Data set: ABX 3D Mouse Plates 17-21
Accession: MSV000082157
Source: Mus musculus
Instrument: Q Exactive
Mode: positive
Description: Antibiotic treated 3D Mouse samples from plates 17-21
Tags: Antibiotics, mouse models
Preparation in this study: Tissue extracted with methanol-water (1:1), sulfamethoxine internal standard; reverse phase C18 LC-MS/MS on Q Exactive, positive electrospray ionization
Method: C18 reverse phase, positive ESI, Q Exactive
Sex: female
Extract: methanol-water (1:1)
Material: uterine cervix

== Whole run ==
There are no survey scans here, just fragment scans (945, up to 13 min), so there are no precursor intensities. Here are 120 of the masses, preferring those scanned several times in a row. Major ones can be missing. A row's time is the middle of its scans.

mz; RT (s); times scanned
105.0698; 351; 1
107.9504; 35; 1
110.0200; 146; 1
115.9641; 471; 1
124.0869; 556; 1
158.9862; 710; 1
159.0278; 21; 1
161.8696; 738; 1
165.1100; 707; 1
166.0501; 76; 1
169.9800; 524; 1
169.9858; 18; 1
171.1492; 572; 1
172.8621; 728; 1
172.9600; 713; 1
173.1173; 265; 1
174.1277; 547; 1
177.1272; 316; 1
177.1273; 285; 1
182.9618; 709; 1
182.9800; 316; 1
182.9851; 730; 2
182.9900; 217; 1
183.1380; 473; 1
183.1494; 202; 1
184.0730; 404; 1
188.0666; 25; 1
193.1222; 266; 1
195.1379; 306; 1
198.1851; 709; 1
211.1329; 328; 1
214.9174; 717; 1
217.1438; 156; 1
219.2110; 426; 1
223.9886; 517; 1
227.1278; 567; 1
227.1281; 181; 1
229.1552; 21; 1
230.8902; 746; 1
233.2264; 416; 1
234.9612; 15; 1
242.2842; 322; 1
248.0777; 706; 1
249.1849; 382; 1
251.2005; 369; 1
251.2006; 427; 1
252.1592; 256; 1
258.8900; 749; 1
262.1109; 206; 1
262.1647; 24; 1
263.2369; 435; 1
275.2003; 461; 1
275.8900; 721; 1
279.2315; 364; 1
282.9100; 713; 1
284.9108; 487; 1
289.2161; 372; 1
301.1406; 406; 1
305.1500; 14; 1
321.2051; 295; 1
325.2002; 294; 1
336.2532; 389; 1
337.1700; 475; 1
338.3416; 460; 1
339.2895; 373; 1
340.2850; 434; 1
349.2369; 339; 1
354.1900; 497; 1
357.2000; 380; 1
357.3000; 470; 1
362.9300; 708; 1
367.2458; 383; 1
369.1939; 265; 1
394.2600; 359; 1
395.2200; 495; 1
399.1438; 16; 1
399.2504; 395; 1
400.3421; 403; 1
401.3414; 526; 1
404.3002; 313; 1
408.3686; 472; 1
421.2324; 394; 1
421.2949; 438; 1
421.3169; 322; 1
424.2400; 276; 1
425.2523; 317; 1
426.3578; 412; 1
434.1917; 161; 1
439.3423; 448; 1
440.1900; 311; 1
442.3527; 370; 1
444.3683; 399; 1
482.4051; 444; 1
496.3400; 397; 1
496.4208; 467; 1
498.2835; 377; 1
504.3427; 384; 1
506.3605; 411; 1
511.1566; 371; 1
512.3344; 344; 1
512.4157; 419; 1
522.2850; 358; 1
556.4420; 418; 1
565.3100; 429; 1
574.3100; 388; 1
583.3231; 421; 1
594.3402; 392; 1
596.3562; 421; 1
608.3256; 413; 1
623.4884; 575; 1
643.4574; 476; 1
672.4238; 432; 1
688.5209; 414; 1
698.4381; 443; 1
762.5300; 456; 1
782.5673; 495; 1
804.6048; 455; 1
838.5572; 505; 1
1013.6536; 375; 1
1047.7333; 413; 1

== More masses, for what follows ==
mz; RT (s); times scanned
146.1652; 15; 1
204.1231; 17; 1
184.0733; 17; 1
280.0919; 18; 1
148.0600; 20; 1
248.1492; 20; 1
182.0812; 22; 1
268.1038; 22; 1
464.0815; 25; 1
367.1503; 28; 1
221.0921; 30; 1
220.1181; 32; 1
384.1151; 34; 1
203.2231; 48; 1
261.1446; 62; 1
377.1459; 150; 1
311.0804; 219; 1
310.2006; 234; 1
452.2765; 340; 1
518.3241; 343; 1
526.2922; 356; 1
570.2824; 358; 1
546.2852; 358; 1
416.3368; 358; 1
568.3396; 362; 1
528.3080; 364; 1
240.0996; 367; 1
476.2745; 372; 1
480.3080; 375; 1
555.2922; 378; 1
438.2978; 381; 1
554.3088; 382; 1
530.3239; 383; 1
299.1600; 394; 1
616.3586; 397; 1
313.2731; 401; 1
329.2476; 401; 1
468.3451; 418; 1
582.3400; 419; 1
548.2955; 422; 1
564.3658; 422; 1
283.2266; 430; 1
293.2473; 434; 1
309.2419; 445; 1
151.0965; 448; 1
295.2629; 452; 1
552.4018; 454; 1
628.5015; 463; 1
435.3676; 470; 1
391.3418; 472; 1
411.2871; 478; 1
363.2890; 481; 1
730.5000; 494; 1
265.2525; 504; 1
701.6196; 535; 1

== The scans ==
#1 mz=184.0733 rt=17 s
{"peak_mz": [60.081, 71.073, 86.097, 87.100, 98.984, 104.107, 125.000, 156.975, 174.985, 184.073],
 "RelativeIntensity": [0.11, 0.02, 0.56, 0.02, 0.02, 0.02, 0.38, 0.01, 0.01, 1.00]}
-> Putatively Phosphocholine (C5H15NO4P, [M]+): C[N+](C)(C)CCOP(=O)(O)O. (Organic nitrogen compounds / Organonitrogen compounds).
Fragment ions:
- 60.081 C3H10N+ protonated trimethylamine
- 86.097 C5H12N+ (H3PO4 lost)
- 98.984 H4O4P+ (C5H11N lost)
- 104.107 C5H14NO+ choline
- 125.000 C2H6O4P+ (C3H9N lost)
- 184.073 C5H15NO4P+ precursor

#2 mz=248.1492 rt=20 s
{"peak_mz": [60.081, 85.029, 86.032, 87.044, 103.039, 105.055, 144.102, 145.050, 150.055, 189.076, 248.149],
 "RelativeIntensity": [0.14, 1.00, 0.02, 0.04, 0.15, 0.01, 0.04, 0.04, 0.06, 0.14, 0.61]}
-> C11H21NO5, seen as [M+H]+: CAR 4:0;O. Belongs to acylcarnitine.
Fragment ions:
- 60.081 C3H10N+ (C8H12O5 lost)
- 85.029 C4H5O2+ (C7H17NO3 lost)
- 103.039 C4H7O3+ (C7H15NO2 lost)
- 144.102 C7H14NO2+ (C4H8O3 lost)
- 189.076 C8H13O5+ (C3H9N lost)
- 248.149 C11H22NO5+ precursor

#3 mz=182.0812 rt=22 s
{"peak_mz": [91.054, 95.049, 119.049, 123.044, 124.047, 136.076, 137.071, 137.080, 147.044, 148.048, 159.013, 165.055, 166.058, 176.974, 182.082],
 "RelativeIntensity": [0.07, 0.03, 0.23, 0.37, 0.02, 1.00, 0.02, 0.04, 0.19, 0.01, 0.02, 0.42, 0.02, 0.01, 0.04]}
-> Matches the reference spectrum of Tyrosine. Formula C9H11NO3, ion [M+H]+, structure C(=O)(O)C(N)Cc1ccc(O)cc1. No standard was run, so an isomer is possible. Compound class: Organic acids and derivatives / Carboxylic acids and derivatives.
Fragment ions:
- 91.054 C7H7+ (C2H5NO3 lost)
- 95.049 C6H7O+ (C3H5NO2 lost)
- 119.049 C8H7O+ (CH5NO2 lost)
- 123.044 C7H7O2+ (C2H5NO lost)
- 136.076 C8H10NO+ (CH2O2 lost)
- 147.044 C9H7O2+ (H2O + NH3 lost)
- 165.055 C9H9O3+ (NH3 lost)
- 182.082 C9H12NO3+ precursor

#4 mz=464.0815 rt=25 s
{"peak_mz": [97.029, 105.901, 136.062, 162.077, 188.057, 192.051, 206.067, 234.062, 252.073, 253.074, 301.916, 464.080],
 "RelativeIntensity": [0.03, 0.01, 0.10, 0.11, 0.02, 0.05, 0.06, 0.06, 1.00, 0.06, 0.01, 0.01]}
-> [M+H]+ of 2-[[9-[(2S,3S,4R,5R)-3,4-dihydroxy-5-(phosphonooxymethyl)oxolan-2-yl]purin-6-yl]amino]butanedioic acid (C14H18N5O11P); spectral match. C1(O)C(COP(=O)(O)O)OC(n2cnc3c(NC(CC(=O)O)C(=O)O)ncnc32)C1O. Compound class: Nucleosides, nucleotides, and analogues > Purine nucleotides.
Fragment ions:
- 97.029 C5H5O2+
- 136.062 C5H6N5+ protonated adenine
- 188.057 C8H6N5O+
- 192.051 C7H6N5O2+
- 206.067 C8H8N5O2+
- 234.062 C9H8N5O3+
- 252.073 C9H10N5O4+ from *n1cnc2c(NC(CC(=O)O)C(=O)O)ncnc21
- 464.080 C14H19N5O11P+ precursor

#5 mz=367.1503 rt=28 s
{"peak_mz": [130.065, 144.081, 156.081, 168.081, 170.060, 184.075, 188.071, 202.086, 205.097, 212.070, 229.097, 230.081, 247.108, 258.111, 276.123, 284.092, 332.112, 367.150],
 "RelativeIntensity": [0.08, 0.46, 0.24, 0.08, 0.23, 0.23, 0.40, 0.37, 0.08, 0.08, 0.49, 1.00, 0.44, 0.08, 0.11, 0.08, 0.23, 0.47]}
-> Likely 1-beta-D-Glucopyranosyl-L-tryptophan, NC(Cc1cn(C2OC(CO)C(O)C(O)C2O)c2ccccc12)C(=O)O or a close isomer (C17H22N2O7, [M+H]+). Confidence 0.74.
Fragment ions:
- 130.065 C9H8N+
- 144.081 C10H10N+
- 156.081 C11H10N+
- 168.081 C12H10N+ (C5H13NO7 lost)
- 170.060 C11H8NO+ (C6H15NO6 lost)
- 184.075 C12H10NO+ (C5H13NO6 lost)
- 188.071 C11H10NO2+ (C6H13NO5 lost)
- 202.086 C12H12NO2+ (C5H11NO5 lost)
- 205.097 C11H13N2O2+ (C6H10O5 lost)
- 229.097 C13H13N2O2+ (C4H10O5 lost)
- 230.081 C13H12NO3+ (C4H11NO4 lost)
- 247.108 C13H15N2O3+ (C4H8O4 lost)
- 276.123 C15H18NO4+ (C2H5NO3 lost)
- 284.092 C16H14NO4+
- 332.112 C17H18NO6+ (H2O + NH3 lost)
- 367.150 C17H23N2O7+ precursor

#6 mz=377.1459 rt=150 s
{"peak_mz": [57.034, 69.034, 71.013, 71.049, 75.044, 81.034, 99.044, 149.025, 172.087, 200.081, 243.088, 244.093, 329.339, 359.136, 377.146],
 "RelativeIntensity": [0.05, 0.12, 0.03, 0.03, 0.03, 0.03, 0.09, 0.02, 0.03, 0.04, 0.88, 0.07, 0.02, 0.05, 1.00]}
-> [M+H]+ of Riboflavin (C17H20N4O6); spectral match. Cc1cc2nc3c(O)nc(=O)nc-3n(CC(O)C(O)C(O)CO)c2cc1C.
Fragment ions:
- 57.034 C3H5O+
- 69.034 C4H5O+
- 71.013 C3H3O2+
- 71.049 C4H7O+
- 75.044 C3H7O2+
- 81.034 C5H5O+
- 99.044 C5H7O2+
- 172.087 C10H10N3+
- 200.081 C11H10N3O+ (C6H11NO5 lost)
- 243.088 C12H11N4O2+ from *n1c2nc(=O)nc(O)c-2nc2cc(C)c(C)cc21
- 359.136 C17H19N4O5+ (H2O lost)
- 377.146 C17H21N4O6+ precursor

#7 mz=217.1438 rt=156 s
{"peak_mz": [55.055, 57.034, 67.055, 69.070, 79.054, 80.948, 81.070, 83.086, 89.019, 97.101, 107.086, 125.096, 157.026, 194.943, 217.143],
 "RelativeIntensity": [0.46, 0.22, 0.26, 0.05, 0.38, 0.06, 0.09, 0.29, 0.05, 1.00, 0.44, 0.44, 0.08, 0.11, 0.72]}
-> A weak lead: MG 8:0;O, C11H22O5, [M+H-H2O]+. Confidence 0.77.
Fragment ions:
- 55.055 C4H7+ (C7H14O4 lost)
- 57.034 C3H5O+ (C8H16O3 lost)
- 67.055 C5H7+ (C6H14O4 lost)
- 69.070 C5H9+ (C6H12O4 lost)
- 79.054 C6H7+
- 81.070 C6H9+ (C5H12O4 lost)
- 83.086 C6H11+ (C5H10O4 lost)
- 97.101 C7H13+ (C4H8O4 lost)
- 107.086 C8H11+
- 125.096 C8H13O+ (C3H8O3 lost)
- 217.143 C11H21O4+ precursor

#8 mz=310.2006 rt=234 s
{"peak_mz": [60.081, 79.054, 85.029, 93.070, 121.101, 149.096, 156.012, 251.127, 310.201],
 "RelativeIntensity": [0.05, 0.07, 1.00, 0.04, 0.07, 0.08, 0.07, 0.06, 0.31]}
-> Fragments are those of a acylcarnitine. Mass fits CAR 10:3, C17H27NO4, as [M+H]+. Double-bond position and branching are not determined.
Fragment ions:
- 60.081 C3H10N+
- 79.054 C6H7+
- 85.029 C4H5O2+
- 93.070 C7H9+
- 121.101 C9H13+ (C8H15NO4 lost)
- 149.096 C10H13O+ (C7H15NO3 lost)
- 251.127 C14H19O4+ (C3H9N lost)
- 310.201 C17H28NO4+ precursor

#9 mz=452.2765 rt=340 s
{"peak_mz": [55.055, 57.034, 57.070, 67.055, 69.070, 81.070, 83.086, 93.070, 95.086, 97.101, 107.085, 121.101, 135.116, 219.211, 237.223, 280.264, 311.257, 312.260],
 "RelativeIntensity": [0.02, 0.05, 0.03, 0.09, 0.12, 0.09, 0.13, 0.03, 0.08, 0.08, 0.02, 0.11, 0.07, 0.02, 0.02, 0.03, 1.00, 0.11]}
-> lysophosphatidylethanolamine; LPE 16:1; C21H42NO7P; [M+H]+. Double-bond position and branching are not determined.
Fragment ions:
- 57.034 C3H5O+
- 67.055 C5H7+
- 69.070 C5H9+
- 81.070 C6H9+
- 83.086 C6H11+
- 95.086 C7H11+
- 97.101 C7H13+
- 121.101 C9H13+
- 135.116 C10H15+
- 311.257 C19H35O3+ (C2H8NO4P lost)

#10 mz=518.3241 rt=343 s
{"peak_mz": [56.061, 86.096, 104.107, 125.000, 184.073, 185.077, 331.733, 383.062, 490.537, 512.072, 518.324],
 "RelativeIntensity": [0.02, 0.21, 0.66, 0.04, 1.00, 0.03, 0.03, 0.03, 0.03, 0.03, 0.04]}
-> LPC 18:3, C26H48NO7P, [M+H]+; lysophosphatidylcholine by its class-specific fragments. Double-bond position and branching are not determined.
Fragment ions:
- 86.096 C5H12N+
- 104.107 C5H14NO+
- 184.073 C5H15NO4P+
- 518.324 C26H49NO7P+ precursor

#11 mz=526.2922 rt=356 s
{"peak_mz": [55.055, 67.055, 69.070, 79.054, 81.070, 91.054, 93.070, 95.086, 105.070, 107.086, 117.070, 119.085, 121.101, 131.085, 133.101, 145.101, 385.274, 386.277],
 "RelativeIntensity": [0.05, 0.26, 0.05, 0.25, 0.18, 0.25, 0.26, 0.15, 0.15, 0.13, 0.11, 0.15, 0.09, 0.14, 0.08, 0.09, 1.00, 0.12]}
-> lysophosphatidylethanolamine; LPE 22:6; C27H44NO7P; [M+H]+.
Fragment ions:
- 55.055 C4H7+
- 67.055 C5H7+
- 69.070 C5H9+
- 79.054 C6H7+
- 81.070 C6H9+
- 91.054 C7H7+
- 93.070 C7H9+
- 95.086 C7H11+
- 105.070 C8H9+
- 107.086 C8H11+
- 117.070 C9H9+
- 119.085 C9H11+
- 121.101 C9H13+
- 131.085 C10H11+
- 133.101 C10H13+
- 145.101 C11H13+
- 385.274 C25H37O3+ (C2H8NO4P lost)

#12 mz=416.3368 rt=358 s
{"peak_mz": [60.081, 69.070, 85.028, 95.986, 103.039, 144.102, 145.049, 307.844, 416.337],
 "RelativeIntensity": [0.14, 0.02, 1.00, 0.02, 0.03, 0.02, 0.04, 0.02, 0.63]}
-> acylcarnitine; CAR 16:0;O; C23H45NO5; [M+H]+.
Fragment ions:
- 60.081 C3H10N+
- 85.028 C4H5O2+
- 145.049 C6H9O4+
- 416.337 C23H46NO5+ precursor

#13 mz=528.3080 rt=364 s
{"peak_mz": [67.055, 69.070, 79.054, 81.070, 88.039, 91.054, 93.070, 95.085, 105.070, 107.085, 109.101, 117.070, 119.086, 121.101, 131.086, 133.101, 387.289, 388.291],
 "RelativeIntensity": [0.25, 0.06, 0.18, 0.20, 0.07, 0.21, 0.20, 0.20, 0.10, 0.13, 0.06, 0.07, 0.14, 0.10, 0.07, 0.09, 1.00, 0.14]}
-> Level 3: LPE 22:5 | C27H46NO7P | [M+H]+. The chain is known only by its carbons and double bonds.
Fragment ions:
- 67.055 C5H7+
- 69.070 C5H9+
- 79.054 C6H7+
- 81.070 C6H9+
- 88.039 C3H6NO2+
- 91.054 C7H7+
- 93.070 C7H9+
- 95.085 C7H11+
- 105.070 C8H9+
- 107.085 C8H11+
- 109.101 C8H13+
- 117.070 C9H9+
- 119.086 C9H11+
- 121.101 C9H13+
- 131.086 C10H11+
- 133.101 C10H13+
- 387.289 C25H39O3+ (C2H8NO4P lost)

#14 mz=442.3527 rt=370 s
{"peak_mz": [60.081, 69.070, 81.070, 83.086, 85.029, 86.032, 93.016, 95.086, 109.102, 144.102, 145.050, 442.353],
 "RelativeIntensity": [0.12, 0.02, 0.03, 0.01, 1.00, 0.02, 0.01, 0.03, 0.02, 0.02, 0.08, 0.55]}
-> acylcarnitine; CAR 18:1;O; C25H47NO5; [M+H]+. Only the carbons, unsaturation and extra oxygens of the chain are known.
Fragment ions:
- 60.081 C3H10N+
- 85.029 C4H5O2+
- 145.050 C6H9O4+
- 442.353 C25H48NO5+ precursor

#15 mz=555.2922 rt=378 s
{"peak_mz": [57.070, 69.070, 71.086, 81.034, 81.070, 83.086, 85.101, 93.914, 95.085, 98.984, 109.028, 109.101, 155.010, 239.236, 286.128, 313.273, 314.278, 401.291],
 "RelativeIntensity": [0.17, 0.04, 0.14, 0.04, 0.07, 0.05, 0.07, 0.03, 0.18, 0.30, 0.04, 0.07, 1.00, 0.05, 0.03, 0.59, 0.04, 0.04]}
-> Probably LPI 16:0, C25H49O12P, as [M+H-H2O]+. Confidence 0.82.
Fragment ions:
- 57.070 C4H9+
- 71.086 C5H11+
- 81.034 C5H5O+
- 81.070 C6H9+
- 83.086 C6H11+
- 85.101 C6H13+
- 95.085 C7H11+
- 98.984 H4O4P+
- 109.101 C8H13+
- 155.010 C3H8O5P+
- 239.236 C16H31O+
- 313.273 C19H37O3+
- 401.291 C22H41O6+ (C3H7O5P lost)

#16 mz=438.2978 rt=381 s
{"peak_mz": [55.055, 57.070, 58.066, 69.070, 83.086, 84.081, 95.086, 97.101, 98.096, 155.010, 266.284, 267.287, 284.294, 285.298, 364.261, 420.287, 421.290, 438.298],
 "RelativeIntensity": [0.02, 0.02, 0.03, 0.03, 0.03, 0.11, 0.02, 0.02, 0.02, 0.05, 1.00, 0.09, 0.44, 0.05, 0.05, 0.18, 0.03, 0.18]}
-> Lipid LPE O-16:1 (C21H44NO6P, [M+H]+), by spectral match.
Fragment ions:
- 83.086 C6H11+
- 84.081 C5H10N+
- 95.086 C7H11+
- 97.101 C7H13+
- 98.096 C6H12N+
- 155.010 C3H8O5P+
- 266.284 C18H36N+ (C3H9O6P lost)
- 284.294 C18H38NO+ (C3H7O5P lost)
- 364.261 C18H39NO4P+ (C3H6O2 lost)
- 420.287 C21H43NO5P+ (H2O lost)
- 438.298 C21H45NO6P+ precursor

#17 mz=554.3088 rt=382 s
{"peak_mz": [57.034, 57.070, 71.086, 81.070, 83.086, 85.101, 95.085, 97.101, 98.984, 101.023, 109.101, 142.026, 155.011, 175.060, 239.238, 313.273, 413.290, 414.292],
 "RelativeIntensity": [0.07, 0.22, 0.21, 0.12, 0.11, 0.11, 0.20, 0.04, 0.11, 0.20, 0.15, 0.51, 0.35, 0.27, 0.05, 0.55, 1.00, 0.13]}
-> Probably PE 20:1;O2, C25H48NO10P, as [M+H]+. Confidence 0.83.
Fragment ions:
- 57.034 C3H5O+
- 57.070 C4H9+
- 71.086 C5H11+
- 81.070 C6H9+
- 83.086 C6H11+
- 85.101 C6H13+
- 95.085 C7H11+
- 97.101 C7H13+
- 98.984 H4O4P+
- 101.023 C4H5O3+
- 109.101 C8H13+
- 142.026 C2H9NO4P+
- 155.011 C3H8O5P+
- 175.060 C7H11O5+
- 239.238 C16H31O+
- 313.273 C19H37O3+
- 413.290 C23H41O6+ (C2H8NO4P lost)

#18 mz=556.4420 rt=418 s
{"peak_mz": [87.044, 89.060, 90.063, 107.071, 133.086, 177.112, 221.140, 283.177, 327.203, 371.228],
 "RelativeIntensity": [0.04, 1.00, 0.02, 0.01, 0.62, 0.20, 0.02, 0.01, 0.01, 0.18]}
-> Likely Octaethylene glycol monododecyl ether, CCCCCCCCCCCCOCCOCCOCCOCCOCCOCCOCCOCCO or a close isomer (C28H58O9, [M+NH4]+). Confidence 0.75. Class: Organooxygen compounds.
Fragment ions:
- 87.044 C4H7O2+
- 89.060 C4H9O2+
- 133.086 C6H13O3+
- 177.112 C8H17O4+
- 371.228 C16H35O9+ (C12H27N lost)

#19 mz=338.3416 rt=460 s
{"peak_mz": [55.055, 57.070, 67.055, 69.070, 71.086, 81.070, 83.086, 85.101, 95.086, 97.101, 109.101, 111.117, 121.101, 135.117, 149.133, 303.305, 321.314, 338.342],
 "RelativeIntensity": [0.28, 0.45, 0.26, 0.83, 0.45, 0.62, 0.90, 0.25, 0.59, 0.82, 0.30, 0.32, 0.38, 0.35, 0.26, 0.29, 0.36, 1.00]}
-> [M+H]+ of FA 22:1 amide, C22H43NO; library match, given at the level the spectrum supports. The chain is known only by its carbons and double bonds.
Fragment ions:
- 55.055 C4H7+
- 57.070 C4H9+
- 67.055 C5H7+
- 69.070 C5H9+
- 71.086 C5H11+
- 81.070 C6H9+
- 83.086 C6H11+
- 85.101 C6H13+
- 95.086 C7H11+
- 97.101 C7H13+
- 109.101 C8H13+
- 111.117 C8H15+
- 121.101 C9H13+
- 135.117 C10H15+
- 149.133 C11H17+
- 303.305 C22H39+ (H2O + NH3 lost)
- 321.314 C22H41O+ (NH3 lost)
- 338.342 C22H44NO+ precursor

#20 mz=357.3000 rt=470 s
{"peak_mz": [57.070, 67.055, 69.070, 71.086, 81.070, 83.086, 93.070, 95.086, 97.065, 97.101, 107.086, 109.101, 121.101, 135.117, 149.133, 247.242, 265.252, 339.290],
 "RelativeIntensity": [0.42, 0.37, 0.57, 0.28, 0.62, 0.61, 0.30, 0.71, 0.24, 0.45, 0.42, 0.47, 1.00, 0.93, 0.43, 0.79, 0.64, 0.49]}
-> A weak lead: MG 18:1, C21H40O4, [M+H]+. Confidence 0.51.
Fragment ions:
- 57.070 C4H9+
- 67.055 C5H7+
- 69.070 C5H9+
- 71.086 C5H11+
- 81.070 C6H9+
- 83.086 C6H11+
- 93.070 C7H9+
- 95.086 C7H11+
- 97.065 C6H9O+
- 97.101 C7H13+
- 107.086 C8H11+
- 109.101 C8H13+
- 121.101 C9H13+
- 135.117 C10H15+
- 149.133 C11H17+
- 247.242 C18H31+
- 265.252 C18H33O+ (C3H8O3 lost)
- 339.290 C21H39O3+ (H2O lost)

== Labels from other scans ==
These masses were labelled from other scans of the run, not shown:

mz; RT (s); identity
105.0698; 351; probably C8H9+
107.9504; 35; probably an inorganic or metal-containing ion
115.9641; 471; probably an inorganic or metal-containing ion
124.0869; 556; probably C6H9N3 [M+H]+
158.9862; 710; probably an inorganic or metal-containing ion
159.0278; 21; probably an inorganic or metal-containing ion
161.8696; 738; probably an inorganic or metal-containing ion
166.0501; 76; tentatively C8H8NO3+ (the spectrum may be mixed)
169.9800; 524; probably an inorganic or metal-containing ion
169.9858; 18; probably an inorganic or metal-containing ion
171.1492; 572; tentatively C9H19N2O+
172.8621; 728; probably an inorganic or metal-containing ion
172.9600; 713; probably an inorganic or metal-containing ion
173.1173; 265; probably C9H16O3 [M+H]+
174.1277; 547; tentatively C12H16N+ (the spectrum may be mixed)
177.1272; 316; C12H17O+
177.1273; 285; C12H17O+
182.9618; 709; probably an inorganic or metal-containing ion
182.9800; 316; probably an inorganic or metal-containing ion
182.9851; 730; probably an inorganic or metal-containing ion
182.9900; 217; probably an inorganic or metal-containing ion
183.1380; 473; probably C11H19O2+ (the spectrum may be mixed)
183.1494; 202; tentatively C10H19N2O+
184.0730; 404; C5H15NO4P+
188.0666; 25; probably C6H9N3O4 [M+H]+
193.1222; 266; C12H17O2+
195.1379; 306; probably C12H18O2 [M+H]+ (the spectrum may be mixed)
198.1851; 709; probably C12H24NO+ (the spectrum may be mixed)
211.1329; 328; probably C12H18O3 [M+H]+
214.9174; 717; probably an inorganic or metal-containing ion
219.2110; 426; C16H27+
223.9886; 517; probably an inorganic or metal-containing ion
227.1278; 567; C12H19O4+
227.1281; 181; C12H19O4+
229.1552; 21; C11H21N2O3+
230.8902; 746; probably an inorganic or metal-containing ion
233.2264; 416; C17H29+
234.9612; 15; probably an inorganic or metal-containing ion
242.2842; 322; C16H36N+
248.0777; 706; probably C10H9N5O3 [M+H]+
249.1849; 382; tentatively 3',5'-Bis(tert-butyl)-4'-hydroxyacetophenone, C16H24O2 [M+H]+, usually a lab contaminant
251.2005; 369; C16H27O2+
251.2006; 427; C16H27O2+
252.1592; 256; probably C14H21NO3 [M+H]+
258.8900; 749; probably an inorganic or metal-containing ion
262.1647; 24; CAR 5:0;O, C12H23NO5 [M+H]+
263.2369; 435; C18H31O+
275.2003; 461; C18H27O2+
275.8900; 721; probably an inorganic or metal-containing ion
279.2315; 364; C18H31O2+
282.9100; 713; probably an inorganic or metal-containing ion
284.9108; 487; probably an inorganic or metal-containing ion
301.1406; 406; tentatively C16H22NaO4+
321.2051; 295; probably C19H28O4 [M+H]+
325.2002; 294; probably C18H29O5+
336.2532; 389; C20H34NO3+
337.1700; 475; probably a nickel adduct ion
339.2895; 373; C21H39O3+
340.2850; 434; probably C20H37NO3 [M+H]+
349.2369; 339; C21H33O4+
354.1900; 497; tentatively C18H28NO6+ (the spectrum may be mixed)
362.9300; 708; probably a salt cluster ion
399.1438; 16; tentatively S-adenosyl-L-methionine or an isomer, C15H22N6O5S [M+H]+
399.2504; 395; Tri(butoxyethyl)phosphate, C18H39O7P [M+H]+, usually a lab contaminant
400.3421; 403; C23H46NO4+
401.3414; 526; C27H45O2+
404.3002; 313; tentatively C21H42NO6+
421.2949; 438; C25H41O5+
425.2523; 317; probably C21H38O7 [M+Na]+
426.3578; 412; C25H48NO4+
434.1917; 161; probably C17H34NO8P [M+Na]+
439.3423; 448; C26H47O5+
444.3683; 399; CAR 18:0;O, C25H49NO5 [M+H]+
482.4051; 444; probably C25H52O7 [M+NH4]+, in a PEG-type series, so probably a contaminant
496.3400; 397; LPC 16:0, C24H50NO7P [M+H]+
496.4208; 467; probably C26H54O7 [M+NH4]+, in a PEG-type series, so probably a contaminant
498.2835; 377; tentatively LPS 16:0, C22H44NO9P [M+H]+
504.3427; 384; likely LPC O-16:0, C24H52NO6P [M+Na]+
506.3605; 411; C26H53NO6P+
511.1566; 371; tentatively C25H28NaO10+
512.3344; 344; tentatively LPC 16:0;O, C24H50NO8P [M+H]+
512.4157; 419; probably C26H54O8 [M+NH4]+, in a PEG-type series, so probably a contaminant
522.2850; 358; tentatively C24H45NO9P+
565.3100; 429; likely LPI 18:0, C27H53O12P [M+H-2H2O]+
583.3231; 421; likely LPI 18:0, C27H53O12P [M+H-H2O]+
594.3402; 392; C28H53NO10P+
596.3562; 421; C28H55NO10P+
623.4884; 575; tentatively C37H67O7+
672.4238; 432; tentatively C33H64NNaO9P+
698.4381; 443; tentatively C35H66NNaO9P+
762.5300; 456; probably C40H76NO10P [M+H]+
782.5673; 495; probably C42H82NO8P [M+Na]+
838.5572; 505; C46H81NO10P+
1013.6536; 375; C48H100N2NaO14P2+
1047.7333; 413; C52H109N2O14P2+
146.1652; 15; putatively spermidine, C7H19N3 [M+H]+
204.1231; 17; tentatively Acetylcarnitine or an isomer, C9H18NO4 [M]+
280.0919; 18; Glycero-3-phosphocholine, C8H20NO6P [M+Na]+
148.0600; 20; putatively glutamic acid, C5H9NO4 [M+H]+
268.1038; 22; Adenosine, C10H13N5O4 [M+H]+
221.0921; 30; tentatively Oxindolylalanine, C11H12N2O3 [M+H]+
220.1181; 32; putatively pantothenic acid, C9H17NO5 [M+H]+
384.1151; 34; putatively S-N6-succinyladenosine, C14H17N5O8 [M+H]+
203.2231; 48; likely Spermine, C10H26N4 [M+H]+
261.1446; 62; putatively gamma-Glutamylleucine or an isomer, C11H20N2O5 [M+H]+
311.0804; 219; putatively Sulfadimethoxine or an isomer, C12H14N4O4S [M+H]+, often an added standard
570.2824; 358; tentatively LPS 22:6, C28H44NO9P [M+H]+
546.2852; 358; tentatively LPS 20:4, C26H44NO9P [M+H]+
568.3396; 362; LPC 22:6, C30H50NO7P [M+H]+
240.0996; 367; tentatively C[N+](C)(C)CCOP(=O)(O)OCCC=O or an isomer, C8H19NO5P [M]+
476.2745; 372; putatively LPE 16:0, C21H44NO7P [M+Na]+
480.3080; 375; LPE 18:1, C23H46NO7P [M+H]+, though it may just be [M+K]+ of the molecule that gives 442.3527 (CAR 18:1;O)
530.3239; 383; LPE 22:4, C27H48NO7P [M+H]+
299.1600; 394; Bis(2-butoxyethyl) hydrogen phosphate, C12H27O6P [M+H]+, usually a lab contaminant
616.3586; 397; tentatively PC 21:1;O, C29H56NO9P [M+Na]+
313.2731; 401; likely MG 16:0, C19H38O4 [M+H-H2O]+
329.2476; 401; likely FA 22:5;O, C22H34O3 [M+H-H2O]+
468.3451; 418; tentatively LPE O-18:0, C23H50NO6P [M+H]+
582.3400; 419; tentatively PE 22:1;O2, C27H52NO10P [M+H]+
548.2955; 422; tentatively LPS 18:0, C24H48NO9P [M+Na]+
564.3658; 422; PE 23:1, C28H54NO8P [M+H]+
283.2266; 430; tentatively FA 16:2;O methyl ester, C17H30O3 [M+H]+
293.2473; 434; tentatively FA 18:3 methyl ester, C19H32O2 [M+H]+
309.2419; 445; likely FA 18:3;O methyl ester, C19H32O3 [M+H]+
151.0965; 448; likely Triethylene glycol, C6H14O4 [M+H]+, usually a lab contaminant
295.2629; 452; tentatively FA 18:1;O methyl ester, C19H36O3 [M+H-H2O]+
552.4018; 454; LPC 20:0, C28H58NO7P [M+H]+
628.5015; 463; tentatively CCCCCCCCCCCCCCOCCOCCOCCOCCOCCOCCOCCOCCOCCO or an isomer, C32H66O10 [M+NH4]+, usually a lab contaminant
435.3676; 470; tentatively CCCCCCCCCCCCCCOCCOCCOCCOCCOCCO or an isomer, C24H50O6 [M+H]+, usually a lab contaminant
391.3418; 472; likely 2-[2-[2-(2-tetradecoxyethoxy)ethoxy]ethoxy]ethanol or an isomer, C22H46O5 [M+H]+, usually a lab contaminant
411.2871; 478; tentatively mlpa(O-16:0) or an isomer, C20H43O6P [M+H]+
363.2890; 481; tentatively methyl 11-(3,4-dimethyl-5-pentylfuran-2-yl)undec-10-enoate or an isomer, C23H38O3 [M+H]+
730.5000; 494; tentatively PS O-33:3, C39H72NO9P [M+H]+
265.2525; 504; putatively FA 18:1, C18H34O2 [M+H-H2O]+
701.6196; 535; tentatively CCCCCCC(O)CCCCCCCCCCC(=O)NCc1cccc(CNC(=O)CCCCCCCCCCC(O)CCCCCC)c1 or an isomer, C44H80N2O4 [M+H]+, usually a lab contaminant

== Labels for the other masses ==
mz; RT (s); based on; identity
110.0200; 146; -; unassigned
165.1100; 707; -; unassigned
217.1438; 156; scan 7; tentatively MG 8:0;O, C11H22O5 [M+H-H2O]+
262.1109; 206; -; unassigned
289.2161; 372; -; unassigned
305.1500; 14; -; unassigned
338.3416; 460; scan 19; putatively FA 22:1 amide, C22H43NO [M+H]+, usually a lab contaminant
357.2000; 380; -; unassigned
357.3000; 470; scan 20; tentatively MG 18:1, C21H40O4 [M+H]+
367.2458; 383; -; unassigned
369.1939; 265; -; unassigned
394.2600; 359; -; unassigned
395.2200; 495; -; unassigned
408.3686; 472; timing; probably [M+NH4]+ of the molecule that gives 391.3418 (C22H46O5), usually a lab contaminant
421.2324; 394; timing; probably [M+Na]+ of the molecule that gives 399.2504 (Tri(butoxyethyl)phosphate), usually a lab contaminant
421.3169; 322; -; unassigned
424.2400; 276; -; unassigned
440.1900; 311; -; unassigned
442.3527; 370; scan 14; CAR 18:1;O, C25H47NO5 [M+H]+
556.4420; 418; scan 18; likely Octaethylene glycol monododecyl ether or an isomer, C28H58O9 [M+NH4]+, usually a lab contaminant
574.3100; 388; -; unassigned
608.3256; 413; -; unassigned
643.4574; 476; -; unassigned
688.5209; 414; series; likely an ethoxylated polymer, in a series 44.026 Da apart in neutral mass
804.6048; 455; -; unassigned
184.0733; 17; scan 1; putatively Phosphocholine, C5H15NO4P [M]+
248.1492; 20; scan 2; putatively CAR 4:0;O, C11H21NO5 [M+H]+
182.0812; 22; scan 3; putatively Tyrosine, C9H11NO3 [M+H]+
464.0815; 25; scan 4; putatively 2-[[9-[(2S,3S,4R,5R)-3,4-dihydroxy-5-(phosphonooxymethyl)oxolan-2-yl]purin-6-yl]amino]butanedioic acid, C14H18N5O11P [M+H]+
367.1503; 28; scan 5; likely 1-beta-D-Glucopyranosyl-L-tryptophan or an isomer, C17H22N2O7 [M+H]+
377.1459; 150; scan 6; putatively Riboflavin, C17H20N4O6 [M+H]+
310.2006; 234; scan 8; CAR 10:3, C17H27NO4 [M+H]+
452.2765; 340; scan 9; LPE 16:1, C21H42NO7P [M+H]+
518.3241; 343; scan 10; LPC 18:3, C26H48NO7P [M+H]+
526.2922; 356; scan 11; LPE 22:6, C27H44NO7P [M+H]+
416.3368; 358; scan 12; CAR 16:0;O, C23H45NO5 [M+H]+
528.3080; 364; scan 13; LPE 22:5, C27H46NO7P [M+H]+
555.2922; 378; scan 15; likely LPI 16:0, C25H49O12P [M+H-H2O]+
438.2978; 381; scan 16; putatively LPE O-16:1, C21H44NO6P [M+H]+
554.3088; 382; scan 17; likely PE 20:1;O2, C25H48NO10P [M+H]+

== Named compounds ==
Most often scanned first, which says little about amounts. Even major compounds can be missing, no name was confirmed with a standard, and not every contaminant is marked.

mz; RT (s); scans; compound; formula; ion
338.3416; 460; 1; putatively FA 22:1 amide, usually a lab contaminant; C22H43NO; [M+H]+
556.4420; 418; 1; likely Octaethylene glycol monododecyl ether or an isomer, usually a lab contaminant; C28H58O9; [M+NH4]+
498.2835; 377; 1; tentatively LPS 16:0; C22H44NO9P; [M+H]+
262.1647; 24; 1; CAR 5:0;O; C12H23NO5; [M+H]+
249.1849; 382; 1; tentatively 3',5'-Bis(tert-butyl)-4'-hydroxyacetophenone, usually a lab contaminant; C16H24O2; [M+H]+
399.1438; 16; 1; tentatively S-adenosyl-L-methionine or an isomer; C15H22N6O5S; [M+H]+
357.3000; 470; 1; tentatively MG 18:1; C21H40O4; [M+H]+
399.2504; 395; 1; Tri(butoxyethyl)phosphate, usually a lab contaminant; C18H39O7P; [M+H]+
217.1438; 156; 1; tentatively MG 8:0;O; C11H22O5; [M+H-H2O]+
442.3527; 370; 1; CAR 18:1;O; C25H47NO5; [M+H]+
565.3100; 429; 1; likely LPI 18:0; C27H53O12P; [M+H-2H2O]+
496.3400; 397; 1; LPC 16:0; C24H50NO7P; [M+H]+
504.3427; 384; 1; likely LPC O-16:0; C24H52NO6P; [M+Na]+
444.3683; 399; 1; CAR 18:0;O; C25H49NO5; [M+H]+
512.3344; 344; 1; tentatively LPC 16:0;O; C24H50NO8P; [M+H]+
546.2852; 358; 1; tentatively LPS 20:4; C26H44NO9P; [M+H]+
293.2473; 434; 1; tentatively FA 18:3 methyl ester; C19H32O2; [M+H]+
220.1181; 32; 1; putatively pantothenic acid; C9H17NO5; [M+H]+
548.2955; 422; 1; tentatively LPS 18:0; C24H48NO9P; [M+Na]+
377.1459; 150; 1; putatively Riboflavin; C17H20N4O6; [M+H]+
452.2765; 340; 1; LPE 16:1; C21H42NO7P; [M+H]+
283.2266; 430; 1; tentatively FA 16:2;O methyl ester; C17H30O3; [M+H]+
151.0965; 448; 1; likely Triethylene glycol, usually a lab contaminant; C6H14O4; [M+H]+
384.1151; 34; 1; putatively S-N6-succinyladenosine; C14H17N5O8; [M+H]+
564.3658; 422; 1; PE 23:1; C28H54NO8P; [M+H]+
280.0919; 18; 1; Glycero-3-phosphocholine; C8H20NO6P; [M+Na]+
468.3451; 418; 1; tentatively LPE O-18:0; C23H50NO6P; [M+H]+
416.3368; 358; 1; CAR 16:0;O; C23H45NO5; [M+H]+
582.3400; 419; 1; tentatively PE 22:1;O2; C27H52NO10P; [M+H]+
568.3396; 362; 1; LPC 22:6; C30H50NO7P; [M+H]+
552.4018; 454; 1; LPC 20:0; C28H58NO7P; [M+H]+
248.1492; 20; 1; putatively CAR 4:0;O; C11H21NO5; [M+H]+
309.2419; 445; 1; likely FA 18:3;O methyl ester; C19H32O3; [M+H]+
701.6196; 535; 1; tentatively CCCCCCC(O)CCCCCCCCCCC(=O)NCc1cccc(CNC(=O)CCCCCCCCCCC(O)CCCCCC)c1 or an isomer, usually a lab contaminant; C44H80N2O4; [M+H]+
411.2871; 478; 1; tentatively mlpa(O-16:0) or an isomer; C20H43O6P; [M+H]+
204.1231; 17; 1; tentatively Acetylcarnitine or an isomer; C9H18NO4; [M]+
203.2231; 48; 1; likely Spermine; C10H26N4; [M+H]+
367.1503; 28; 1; likely 1-beta-D-Glucopyranosyl-L-tryptophan or an isomer; C17H22N2O7; [M+H]+
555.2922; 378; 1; likely LPI 16:0; C25H49O12P; [M+H-H2O]+
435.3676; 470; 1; tentatively CCCCCCCCCCCCCCOCCOCCOCCOCCOCCO or an isomer, usually a lab contaminant; C24H50O6; [M+H]+
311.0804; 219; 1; putatively Sulfadimethoxine or an isomer, often an added standard; C12H14N4O4S; [M+H]+
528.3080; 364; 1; LPE 22:5; C27H46NO7P; [M+H]+
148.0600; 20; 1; putatively glutamic acid; C5H9NO4; [M+H]+
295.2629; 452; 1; tentatively FA 18:1;O methyl ester; C19H36O3; [M+H-H2O]+
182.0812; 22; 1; putatively Tyrosine; C9H11NO3; [M+H]+
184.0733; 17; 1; putatively Phosphocholine; C5H15NO4P; [M]+
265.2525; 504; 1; putatively FA 18:1; C18H34O2; [M+H-H2O]+
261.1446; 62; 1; putatively gamma-Glutamylleucine or an isomer; C11H20N2O5; [M+H]+
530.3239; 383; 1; LPE 22:4; C27H48NO7P; [M+H]+
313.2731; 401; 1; likely MG 16:0; C19H38O4; [M+H-H2O]+
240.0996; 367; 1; tentatively C[N+](C)(C)CCOP(=O)(O)OCCC=O or an isomer; C8H19NO5P; [M]+
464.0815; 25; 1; putatively 2-[[9-[(2S,3S,4R,5R)-3,4-dihydroxy-5-(phosphonooxymethyl)oxolan-2-yl]purin-6-yl]amino]butanedioic acid; C14H18N5O11P; [M+H]+
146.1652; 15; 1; putatively spermidine; C7H19N3; [M+H]+
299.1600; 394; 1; Bis(2-butoxyethyl) hydrogen phosphate, usually a lab contaminant; C12H27O6P; [M+H]+
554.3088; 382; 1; likely PE 20:1;O2; C25H48NO10P; [M+H]+
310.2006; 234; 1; CAR 10:3; C17H27NO4; [M+H]+
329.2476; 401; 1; likely FA 22:5;O; C22H34O3; [M+H-H2O]+
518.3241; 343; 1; LPC 18:3; C26H48NO7P; [M+H]+
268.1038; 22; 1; Adenosine; C10H13N5O4; [M+H]+
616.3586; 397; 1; tentatively PC 21:1;O; C29H56NO9P; [M+Na]+
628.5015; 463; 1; tentatively CCCCCCCCCCCCCCOCCOCCOCCOCCOCCOCCOCCOCCOCCO or an isomer, usually a lab contaminant; C32H66O10; [M+NH4]+
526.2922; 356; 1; LPE 22:6; C27H44NO7P; [M+H]+
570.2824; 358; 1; tentatively LPS 22:6; C28H44NO9P; [M+H]+
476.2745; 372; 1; putatively LPE 16:0; C21H44NO7P; [M+Na]+
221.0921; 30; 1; tentatively Oxindolylalanine; C11H12N2O3; [M+H]+
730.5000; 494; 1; tentatively PS O-33:3; C39H72NO9P; [M+H]+
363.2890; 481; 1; tentatively methyl 11-(3,4-dimethyl-5-pentylfuran-2-yl)undec-10-enoate or an isomer; C23H38O3; [M+H]+
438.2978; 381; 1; putatively LPE O-16:1; C21H44NO6P; [M+H]+
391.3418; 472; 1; likely 2-[2-[2-(2-tetradecoxyethoxy)ethoxy]ethoxy]ethanol or an isomer, usually a lab contaminant; C22H46O5; [M+H]+